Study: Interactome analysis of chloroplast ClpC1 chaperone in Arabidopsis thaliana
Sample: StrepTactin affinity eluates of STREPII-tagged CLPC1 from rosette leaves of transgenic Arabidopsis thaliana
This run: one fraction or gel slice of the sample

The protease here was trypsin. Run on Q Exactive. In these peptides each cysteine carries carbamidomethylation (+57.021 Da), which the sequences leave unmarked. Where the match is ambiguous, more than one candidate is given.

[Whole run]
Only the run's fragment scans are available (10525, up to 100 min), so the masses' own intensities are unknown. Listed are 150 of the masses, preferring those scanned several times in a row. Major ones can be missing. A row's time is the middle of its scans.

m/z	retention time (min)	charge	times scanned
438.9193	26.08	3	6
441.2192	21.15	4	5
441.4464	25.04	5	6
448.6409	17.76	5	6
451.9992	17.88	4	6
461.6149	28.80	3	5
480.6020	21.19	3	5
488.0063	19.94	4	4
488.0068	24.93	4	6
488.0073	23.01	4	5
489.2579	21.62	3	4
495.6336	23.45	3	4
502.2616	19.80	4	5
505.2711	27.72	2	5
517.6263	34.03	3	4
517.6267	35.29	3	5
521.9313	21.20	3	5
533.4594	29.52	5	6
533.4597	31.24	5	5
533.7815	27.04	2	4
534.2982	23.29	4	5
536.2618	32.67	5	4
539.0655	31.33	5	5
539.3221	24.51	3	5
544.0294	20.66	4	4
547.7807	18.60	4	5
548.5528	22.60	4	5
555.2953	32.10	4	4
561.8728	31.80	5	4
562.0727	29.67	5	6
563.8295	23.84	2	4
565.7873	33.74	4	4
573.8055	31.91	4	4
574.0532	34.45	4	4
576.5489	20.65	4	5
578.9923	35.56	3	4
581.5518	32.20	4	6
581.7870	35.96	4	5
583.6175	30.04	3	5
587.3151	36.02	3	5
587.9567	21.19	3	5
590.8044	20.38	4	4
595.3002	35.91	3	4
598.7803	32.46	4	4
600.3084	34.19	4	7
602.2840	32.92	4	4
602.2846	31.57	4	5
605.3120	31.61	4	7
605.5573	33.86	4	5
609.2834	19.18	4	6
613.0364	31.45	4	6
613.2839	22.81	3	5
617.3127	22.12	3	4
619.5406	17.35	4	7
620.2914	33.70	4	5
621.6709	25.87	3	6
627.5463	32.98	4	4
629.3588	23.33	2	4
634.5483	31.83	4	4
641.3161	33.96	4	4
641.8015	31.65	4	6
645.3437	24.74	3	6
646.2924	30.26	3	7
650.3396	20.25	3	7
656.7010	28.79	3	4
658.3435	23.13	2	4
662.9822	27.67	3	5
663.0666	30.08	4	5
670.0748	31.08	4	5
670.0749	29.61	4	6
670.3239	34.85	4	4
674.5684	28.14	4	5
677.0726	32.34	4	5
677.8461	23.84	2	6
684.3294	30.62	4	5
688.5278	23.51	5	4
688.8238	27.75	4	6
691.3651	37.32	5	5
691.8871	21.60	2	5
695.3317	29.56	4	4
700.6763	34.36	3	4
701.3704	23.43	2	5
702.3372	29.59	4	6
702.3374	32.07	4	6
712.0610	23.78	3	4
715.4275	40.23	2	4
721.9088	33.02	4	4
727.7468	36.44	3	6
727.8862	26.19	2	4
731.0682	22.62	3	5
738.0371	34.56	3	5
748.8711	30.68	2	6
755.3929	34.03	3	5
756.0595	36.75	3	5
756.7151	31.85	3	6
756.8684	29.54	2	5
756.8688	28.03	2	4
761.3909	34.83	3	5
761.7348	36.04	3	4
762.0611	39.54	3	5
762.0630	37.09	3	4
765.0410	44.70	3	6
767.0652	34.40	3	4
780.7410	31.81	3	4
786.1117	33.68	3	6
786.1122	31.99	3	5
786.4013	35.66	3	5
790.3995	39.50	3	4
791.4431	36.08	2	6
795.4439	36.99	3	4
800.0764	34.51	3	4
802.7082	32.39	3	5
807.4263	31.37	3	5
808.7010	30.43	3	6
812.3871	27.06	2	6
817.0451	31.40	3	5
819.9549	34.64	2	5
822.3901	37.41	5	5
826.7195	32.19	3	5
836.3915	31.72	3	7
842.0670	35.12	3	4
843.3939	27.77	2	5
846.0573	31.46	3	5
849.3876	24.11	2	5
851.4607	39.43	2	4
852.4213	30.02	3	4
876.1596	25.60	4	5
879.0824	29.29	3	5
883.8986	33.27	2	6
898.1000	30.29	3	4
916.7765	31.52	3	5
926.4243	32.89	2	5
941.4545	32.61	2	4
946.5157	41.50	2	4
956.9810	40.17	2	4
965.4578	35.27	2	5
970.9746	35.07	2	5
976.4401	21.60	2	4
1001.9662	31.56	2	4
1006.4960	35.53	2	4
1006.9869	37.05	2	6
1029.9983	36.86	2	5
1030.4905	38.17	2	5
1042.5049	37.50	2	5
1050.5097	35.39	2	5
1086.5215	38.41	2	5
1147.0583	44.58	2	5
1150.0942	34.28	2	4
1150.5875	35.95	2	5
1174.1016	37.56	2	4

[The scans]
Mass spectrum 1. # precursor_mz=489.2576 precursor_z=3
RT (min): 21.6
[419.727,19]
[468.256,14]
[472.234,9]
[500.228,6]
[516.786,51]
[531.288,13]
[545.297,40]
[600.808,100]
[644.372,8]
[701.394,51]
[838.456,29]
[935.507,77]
First choice: TFQGPPHGIQVER [0.99]
From: Ribulose bisphosphate carboxylase large chain (rbcL, O03042)
What each peak is: y11-NH3 2+ (600.808), y8 (935.507), y9 2+ (516.786), y6 (701.394), y10 2+ (545.297), y7 (838.456), y7 2+ (419.727), y8 2+ (468.256), y4 (531.288), y5 (644.372)

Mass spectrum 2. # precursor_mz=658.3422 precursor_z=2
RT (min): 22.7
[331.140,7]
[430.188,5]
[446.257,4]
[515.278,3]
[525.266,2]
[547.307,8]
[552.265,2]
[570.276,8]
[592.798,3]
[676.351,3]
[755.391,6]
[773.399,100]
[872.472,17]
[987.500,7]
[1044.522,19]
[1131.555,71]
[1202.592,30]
First choice: IASGDVPETIEGK [0.99]
From: Chaperone protein ClpC1, chloroplastic (CLPC1, Q9FI56) (or a close relative)
What each peak is: y7 (773.399), y11 (1131.555), y12 (1202.592), y10 (1044.522), y8 (872.472), y5 (547.307), int. PETIE (570.276), y9 (987.500), y7-H2O (755.391), y4 (446.257), y6 (676.351), y12-H2O 2+ (592.798), b6-H2O (525.266)

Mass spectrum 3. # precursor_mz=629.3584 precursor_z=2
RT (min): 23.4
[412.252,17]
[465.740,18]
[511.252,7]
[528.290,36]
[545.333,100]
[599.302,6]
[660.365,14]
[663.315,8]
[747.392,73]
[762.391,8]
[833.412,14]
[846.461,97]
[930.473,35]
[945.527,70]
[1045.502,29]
First choice: LAQVVSDPSLTK [0.90]
From: Protochlorophyllide reductase B, chloroplastic (PORB, P21218)
What each peak is: y5 (545.333), y8 (846.461), y7 (747.392), y9 (945.527), y10-H2O 2+ (528.290), b4 (412.252), y6 (660.365)

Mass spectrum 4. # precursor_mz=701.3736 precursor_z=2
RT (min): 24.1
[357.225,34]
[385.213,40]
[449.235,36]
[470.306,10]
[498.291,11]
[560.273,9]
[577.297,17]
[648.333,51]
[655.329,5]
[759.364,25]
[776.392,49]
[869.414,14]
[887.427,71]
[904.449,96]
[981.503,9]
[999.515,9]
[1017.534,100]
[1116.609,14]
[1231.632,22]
First choice: GLDVIQQAQSGTGK [0.99]
From: Eukaryotic initiation factor 4A-2 (TIF4A-2, P41377) (or a close relative)
What each peak is: y10 (1017.534), y9 (904.449), y9-NH3 (887.427), y7 (648.333), y8 (776.392), b4 (385.213), y5 (449.235), y8-NH3 (759.364), y12 (1231.632), y6 (577.297), y11 (1116.609), b5 (498.291), y6-NH3 (560.273), y10-H2O (999.515)

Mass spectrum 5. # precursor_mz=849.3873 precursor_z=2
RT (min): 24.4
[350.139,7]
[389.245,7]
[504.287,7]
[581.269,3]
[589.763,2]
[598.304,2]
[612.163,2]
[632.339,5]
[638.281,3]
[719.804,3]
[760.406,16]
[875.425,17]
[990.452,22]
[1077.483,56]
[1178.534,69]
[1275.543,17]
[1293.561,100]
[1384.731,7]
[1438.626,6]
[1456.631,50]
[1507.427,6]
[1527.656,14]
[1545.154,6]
First choice: GLAYDTSDDQQDITR [0.99]
From: Ribulose bisphosphate carboxylase/oxygenase activase, chloroplastic (RCA, P10896)
What each peak is: y11 (1293.561), y10 (1178.534), y9 (1077.483), y12 (1456.631), y8 (990.452), y7 (875.425), y11-H2O (1275.543), y6 (760.406), y13 (1527.656), y4 (504.287), y3 (389.245), y12-H2O (1438.626), y5 (632.339), y12-H2O 2+ (719.804), y11-H2O 2+ (638.281), y10 2+ (589.763)

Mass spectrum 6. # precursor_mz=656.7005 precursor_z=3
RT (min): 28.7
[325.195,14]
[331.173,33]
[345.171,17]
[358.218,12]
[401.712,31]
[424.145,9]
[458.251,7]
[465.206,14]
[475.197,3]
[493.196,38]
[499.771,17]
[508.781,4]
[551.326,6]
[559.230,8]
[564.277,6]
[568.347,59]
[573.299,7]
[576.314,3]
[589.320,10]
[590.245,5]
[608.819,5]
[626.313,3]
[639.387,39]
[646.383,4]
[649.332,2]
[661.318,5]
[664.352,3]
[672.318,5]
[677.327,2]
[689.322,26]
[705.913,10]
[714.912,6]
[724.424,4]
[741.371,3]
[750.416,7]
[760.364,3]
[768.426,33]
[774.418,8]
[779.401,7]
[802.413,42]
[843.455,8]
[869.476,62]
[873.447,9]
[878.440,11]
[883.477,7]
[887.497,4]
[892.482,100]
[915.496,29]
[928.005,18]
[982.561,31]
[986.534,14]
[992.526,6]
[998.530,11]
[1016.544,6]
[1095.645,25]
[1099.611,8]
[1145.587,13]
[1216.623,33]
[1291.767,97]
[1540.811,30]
First choice: IAPEEHPVLLTEAPLNPK [0.99]
From: Actin-8 (ACT8, Q96293) (or a close relative)
What each peak is: y16 2+ (892.482), y12 (1291.767), y8 (869.476), y5 (568.347), y6 (639.387), y7 (768.426), y9 (982.561), int. PEEHPV (689.322), y10 (1095.645), y17 2+ (928.005), b9 (986.534), y13-H2O 2+ (705.913), b8 (873.447), b10 (1099.611), y16-H2O 2+ (883.477), y7-H2O (750.416), y13 2+ (714.912), y12 2+ (646.383), a6 (649.332), b6 (677.327)

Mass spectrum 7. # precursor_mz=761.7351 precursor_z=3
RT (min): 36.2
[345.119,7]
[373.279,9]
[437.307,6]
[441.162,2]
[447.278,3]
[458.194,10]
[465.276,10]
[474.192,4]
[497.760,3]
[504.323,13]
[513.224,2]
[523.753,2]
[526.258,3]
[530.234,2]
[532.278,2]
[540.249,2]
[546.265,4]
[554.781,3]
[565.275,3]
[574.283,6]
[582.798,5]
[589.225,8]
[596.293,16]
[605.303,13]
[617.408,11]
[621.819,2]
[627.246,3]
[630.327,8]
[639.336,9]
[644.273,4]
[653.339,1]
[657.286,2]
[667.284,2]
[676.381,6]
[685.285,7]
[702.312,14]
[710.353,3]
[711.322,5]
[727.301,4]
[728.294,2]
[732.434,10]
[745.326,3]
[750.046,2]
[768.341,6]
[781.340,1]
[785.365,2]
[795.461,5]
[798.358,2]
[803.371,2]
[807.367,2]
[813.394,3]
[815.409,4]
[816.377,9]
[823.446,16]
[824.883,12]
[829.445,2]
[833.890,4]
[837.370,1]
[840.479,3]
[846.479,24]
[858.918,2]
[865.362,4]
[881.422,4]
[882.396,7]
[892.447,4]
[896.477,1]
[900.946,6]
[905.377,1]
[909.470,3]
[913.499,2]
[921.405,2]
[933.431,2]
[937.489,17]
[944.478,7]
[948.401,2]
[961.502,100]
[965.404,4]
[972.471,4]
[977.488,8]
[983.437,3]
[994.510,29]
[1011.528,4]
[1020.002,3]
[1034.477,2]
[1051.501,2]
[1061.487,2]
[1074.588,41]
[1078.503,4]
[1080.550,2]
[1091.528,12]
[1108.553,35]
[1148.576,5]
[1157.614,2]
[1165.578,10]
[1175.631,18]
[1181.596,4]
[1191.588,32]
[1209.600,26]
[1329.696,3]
First choice: IITHPNFNGNTLDNDIMLIK [0.99]
From: Trypsin (P00761, Sus scrofa), a common contaminant
What each peak is: y8 (961.502), y9 (1074.588), b10 (1108.553), b11-H2O (1191.588), b9 (994.510), b11 (1209.600), y7 (846.479), y10 (1175.631), b8 (937.489), b7 (823.446), b11-H2O 2+ (596.293), b11 2+ (605.303), y4 (504.323), b15-H2O 2+ (824.883), b10-NH3 (1091.528), y5 (617.408), b4 (465.276), y6 (732.434), y3 (373.279), b9-NH3 (977.488), y8-NH3 (944.478), y16-H2O 2+ (900.946), b6 (676.381), b15 2+ (833.890), b16-H2O 2+ (881.422), b10-NH3 2+ (546.265), b9 2+ (497.760), y18-H2O 2+ (1020.002), b10 2+ (554.781), b13-H2O 2+ (710.353), int. PNFNG (530.234), y10-H2O (1157.614), y7-NH3 (829.445), b12-NH3 2+ (653.339)

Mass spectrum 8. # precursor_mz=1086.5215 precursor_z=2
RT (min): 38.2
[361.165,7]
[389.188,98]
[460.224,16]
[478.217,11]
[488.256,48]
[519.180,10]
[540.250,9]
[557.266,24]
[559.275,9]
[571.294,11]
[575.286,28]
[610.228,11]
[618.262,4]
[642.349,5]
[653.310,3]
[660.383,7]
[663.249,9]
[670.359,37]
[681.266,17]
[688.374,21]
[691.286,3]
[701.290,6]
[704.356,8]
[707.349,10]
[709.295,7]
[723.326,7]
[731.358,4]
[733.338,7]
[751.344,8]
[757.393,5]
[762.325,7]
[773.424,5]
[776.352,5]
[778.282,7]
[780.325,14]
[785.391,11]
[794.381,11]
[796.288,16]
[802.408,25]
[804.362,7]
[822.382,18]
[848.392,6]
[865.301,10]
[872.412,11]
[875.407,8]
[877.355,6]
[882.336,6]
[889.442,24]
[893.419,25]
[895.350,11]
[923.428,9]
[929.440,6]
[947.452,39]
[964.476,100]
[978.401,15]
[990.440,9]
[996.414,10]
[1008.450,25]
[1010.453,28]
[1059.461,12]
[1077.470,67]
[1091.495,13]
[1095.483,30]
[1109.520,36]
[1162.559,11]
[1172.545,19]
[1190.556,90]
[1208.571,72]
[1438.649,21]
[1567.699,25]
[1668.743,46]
First choice: GILGYTEDDVVSTDFVGDNR [0.90]
From: Glyceraldehyde-3-phosphate dehydrogenase GAPC2, cytosolic (GAPC2, Q9FX54) (or a close relative)
What each peak is: y11 (1208.571), y15 (1668.743), y10 (1109.520), y9 (1010.453), y14 (1567.699), y13 (1438.649), y7 (822.382), y10-H2O (1091.495), b11 (1162.559), y6 (707.349), y8 (923.428), y7-H2O (804.362), y12-H2O 2+ (653.310)

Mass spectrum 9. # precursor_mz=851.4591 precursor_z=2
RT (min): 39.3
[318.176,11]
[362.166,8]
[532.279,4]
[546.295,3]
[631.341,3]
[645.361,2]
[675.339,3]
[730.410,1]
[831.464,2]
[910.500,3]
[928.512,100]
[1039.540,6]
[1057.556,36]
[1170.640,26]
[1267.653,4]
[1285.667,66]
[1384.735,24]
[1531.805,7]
First choice: AVFVDLEPTVIDEVR [0.99]
From: Tubulin alpha-2 chain (TUBA2, B9DGT7) (or a close relative)
What each peak is: y8 (928.512), y11 (1285.667), y9 (1057.556), y10 (1170.640), y12 (1384.735), y13 (1531.805), y9-H2O (1039.540), b5 (532.279), y11-H2O (1267.653), y5 (631.341), y8-H2O (910.500), b6 (645.361), y7 (831.464), y6 (730.410)

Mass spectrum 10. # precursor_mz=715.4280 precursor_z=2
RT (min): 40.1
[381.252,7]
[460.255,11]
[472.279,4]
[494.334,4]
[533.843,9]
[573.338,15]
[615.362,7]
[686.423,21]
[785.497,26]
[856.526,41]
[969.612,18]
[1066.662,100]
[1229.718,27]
First choice: TVYPLAVILSPTR [0.99]
From: DEAD-box ATP-dependent RNA helicase 37 (RH37, Q84W89)
What each peak is: y10 (1066.662), y8 (856.526), y11 (1229.718), y7 (785.497), y6 (686.423), y9 (969.612), y5 (573.338), y4 (460.255), y10 2+ (533.843), y11 2+ (615.362), int. PLAV (381.252), int. PLAVI (494.334)

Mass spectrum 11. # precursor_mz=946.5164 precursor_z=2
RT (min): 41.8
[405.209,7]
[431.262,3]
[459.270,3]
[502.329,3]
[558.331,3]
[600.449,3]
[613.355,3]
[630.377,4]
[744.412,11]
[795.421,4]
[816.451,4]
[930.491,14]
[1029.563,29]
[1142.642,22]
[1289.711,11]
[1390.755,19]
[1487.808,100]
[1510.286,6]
First choice: FGVTPTFLVNADQLEIK [0.99]
From: Ferredoxin-dependent glutamate synthase 1, chloroplastic/mitochondrial (GLU1, Q9ZNZ7) (or a close relative)
What each peak is: y13 (1487.808), y9 (1029.563), y10 (1142.642), y12 (1390.755), y8 (930.491), y11 (1289.711), y13 2+ (744.412), b4 (405.209), y7 (816.451), y5 (630.377), y5-NH3 (613.355), int. PTFLV (558.331), y4 (502.329)

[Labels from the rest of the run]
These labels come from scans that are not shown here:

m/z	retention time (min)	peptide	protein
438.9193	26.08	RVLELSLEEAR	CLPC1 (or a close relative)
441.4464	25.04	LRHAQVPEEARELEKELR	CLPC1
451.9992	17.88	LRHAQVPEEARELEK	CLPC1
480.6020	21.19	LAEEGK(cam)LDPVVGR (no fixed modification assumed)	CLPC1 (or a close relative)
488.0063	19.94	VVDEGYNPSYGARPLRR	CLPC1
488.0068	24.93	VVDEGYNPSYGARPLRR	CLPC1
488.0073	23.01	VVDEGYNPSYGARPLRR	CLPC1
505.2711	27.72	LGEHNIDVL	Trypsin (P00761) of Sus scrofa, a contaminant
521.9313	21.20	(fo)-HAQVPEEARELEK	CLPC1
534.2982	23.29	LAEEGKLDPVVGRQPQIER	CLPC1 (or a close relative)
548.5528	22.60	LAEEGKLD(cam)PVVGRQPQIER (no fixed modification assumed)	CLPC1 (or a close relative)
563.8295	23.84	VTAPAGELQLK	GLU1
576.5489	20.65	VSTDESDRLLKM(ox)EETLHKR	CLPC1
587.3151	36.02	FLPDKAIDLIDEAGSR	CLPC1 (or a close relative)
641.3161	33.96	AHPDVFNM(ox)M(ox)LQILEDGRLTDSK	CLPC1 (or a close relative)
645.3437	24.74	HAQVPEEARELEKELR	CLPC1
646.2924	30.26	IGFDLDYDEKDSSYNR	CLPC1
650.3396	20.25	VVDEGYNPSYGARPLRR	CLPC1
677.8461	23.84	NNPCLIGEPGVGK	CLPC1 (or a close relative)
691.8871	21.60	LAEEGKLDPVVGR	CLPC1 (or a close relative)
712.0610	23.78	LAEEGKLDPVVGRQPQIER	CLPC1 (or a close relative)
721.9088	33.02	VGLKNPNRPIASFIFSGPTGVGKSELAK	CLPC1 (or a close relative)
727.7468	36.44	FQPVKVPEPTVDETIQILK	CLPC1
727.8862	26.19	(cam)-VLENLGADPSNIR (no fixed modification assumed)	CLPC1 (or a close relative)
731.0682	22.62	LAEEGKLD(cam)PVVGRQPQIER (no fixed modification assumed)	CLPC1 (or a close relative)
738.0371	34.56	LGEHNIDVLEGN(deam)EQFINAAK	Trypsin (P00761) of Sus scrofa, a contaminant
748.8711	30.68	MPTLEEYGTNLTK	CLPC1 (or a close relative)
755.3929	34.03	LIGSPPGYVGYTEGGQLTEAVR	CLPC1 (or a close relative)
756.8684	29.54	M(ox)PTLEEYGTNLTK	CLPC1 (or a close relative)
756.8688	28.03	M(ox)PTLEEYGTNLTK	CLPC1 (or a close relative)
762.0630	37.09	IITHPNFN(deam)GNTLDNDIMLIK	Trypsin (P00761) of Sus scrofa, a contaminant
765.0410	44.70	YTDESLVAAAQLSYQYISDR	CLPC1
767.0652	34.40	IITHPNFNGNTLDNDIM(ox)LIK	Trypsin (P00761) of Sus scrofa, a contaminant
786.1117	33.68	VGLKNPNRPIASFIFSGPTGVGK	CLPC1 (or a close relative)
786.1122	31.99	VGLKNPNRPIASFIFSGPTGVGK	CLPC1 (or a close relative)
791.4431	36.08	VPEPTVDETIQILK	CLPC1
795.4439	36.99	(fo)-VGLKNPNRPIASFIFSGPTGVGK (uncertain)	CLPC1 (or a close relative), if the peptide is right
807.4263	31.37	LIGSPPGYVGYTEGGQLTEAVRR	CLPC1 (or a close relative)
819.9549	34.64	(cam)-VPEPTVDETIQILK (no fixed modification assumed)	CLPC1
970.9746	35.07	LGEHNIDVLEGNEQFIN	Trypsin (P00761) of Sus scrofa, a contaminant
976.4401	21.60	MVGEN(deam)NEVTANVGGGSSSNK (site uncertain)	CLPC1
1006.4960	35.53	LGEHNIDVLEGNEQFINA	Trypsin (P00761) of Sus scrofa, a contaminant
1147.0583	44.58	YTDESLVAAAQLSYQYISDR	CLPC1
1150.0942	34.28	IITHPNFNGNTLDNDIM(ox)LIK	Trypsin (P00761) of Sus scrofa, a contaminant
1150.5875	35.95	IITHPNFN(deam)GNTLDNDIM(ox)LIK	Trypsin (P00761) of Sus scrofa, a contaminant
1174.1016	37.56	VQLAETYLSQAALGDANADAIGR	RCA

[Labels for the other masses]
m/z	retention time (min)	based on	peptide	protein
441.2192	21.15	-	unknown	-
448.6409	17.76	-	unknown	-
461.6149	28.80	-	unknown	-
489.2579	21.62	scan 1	TFQGPPHGIQVER	rbcL
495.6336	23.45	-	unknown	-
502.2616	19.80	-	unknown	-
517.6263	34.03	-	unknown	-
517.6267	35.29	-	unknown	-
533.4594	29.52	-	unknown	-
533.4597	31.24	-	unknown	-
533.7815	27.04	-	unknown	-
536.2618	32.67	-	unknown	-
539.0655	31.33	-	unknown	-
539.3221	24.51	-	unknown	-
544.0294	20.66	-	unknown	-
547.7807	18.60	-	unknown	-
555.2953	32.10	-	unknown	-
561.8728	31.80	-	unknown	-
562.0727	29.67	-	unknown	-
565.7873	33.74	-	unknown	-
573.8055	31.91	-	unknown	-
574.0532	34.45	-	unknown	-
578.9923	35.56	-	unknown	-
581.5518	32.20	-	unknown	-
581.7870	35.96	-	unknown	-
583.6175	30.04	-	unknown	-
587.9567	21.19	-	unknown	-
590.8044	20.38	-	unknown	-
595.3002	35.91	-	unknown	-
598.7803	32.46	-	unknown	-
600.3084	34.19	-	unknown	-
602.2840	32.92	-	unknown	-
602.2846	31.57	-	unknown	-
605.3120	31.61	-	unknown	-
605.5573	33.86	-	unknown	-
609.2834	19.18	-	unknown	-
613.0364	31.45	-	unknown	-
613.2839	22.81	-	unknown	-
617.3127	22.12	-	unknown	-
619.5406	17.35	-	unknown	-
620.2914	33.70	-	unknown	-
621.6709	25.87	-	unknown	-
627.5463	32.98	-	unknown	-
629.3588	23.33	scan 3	LAQVVSDPSLTK	PORB
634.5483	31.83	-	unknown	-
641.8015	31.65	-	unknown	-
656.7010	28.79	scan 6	IAPEEHPVLLTEAPLNPK	ACT8 (or a close relative)
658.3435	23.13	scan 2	IASGDVPETIEGK	CLPC1 (or a close relative)
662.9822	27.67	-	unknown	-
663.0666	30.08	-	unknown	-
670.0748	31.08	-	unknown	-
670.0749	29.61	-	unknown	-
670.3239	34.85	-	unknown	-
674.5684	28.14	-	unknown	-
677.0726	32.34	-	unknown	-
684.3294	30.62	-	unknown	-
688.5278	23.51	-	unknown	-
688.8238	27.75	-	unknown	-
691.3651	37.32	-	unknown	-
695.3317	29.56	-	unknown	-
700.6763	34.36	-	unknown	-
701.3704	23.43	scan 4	GLDVIQQAQSGTGK	TIF4A-2 (or a close relative)
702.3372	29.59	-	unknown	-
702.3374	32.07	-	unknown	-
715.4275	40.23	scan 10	TVYPLAVILSPTR	RH37
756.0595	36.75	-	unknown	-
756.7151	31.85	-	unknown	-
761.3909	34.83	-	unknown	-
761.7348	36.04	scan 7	IITHPNFNGNTLDNDIMLIK	Trypsin (P00761) of Sus scrofa, a contaminant
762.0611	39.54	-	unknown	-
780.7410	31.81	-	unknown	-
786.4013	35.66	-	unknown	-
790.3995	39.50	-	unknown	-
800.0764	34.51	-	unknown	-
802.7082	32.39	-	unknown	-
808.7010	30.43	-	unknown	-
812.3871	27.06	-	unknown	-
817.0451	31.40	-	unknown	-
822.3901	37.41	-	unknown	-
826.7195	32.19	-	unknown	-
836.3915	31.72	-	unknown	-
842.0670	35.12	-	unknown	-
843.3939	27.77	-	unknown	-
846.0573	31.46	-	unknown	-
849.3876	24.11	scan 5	GLAYDTSDDQQDITR	RCA
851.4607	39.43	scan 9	AVFVDLEPTVIDEVR	TUBA2 (or a close relative)
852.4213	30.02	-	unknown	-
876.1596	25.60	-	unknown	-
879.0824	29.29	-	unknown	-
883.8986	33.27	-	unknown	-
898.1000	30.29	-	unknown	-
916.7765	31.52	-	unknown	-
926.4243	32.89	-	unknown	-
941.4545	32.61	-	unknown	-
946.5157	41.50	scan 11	FGVTPTFLVNADQLEIK	GLU1 (or a close relative)
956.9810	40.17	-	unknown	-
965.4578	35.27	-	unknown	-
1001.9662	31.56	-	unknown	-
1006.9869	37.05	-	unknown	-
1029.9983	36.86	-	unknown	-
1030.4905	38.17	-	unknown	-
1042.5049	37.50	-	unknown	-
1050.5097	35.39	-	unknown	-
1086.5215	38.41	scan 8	GILGYTEDDVVSTDFVGDNR	GAPC2 (or a close relative)

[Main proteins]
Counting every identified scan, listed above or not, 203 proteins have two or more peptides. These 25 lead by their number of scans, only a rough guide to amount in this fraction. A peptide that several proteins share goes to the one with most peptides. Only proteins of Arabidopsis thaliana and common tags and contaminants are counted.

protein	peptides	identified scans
Chaperone protein ClpC1, chloroplastic (CLPC1, Q9FI56)	87	594
Trypsin (P00761, Sus scrofa), a common contaminant	24	136
Clathrin heavy chain 1 (CHC1, Q0WNJ6)	26	47
Ribulose bisphosphate carboxylase/oxygenase activase, chloroplastic (RCA, P10896)	14	41
Acetyl-CoA carboxylase 2 (ACC2, F4I1L3)	27	38
Ferredoxin-dependent glutamate synthase 1, chloroplastic/mitochondrial (GLU1, Q9ZNZ7)	21	33
Heat shock 70 kDa protein 6, chloroplastic (HSP70-6, Q9STW6)	18	33
Magnesium-chelatase subunit ChlH, chloroplastic (CHLH, Q9FNB0)	19	32
Tripeptidyl-peptidase 2 (TPP2, F4JVN6)	21	28
Coatomer subunit alpha-2 (At2g21390, Q9SJT9)	18	28
Ribulose bisphosphate carboxylase large chain (rbcL, O03042)	13	27
At4g22010 (SKS4, O65449)	11	25
Alanine-tRNA ligase, putative (DUF760) (At1g48450, Q9LP80)	10	20
Ubiquitin C-terminal hydrolase 12 (UBP12, Q9FPT1)	14	19
Keratin, type II cytoskeletal 1 (KRT1, P04264, Homo sapiens), a common contaminant	14	19
26S proteasome non-ATPase regulatory subunit 1 homolog A (RPN2A, O48844)	9	17
WIT1/2 N-terminal helical bundle domain-containing protein (AXX17_At2g28560, A0A178VW20)	15	16
Tubulin alpha-2 chain (TUBA2, B9DGT7)	6	16
Heat shock protein 90-5, chloroplastic (HSP90-5, Q9SIF2)	11	15
Heat shock protein 90-2 (HSP90-2, P55737) (or a close relative)	10	15
Tubulin beta-4 chain (TUBB4, P24636)	8	15
Glutamate synthase 1 [NADH], chloroplastic (GLT1, Q9LV03)	12	14
Actin-7 (ACT7, P53492)	7	14
Brefeldin A-inhibited guanine nucleotide-exchange protein 5 (BIG5, F4IXW2)	11	13
Elongation factor 1-alpha 1 (A1, P0DH99)	8	13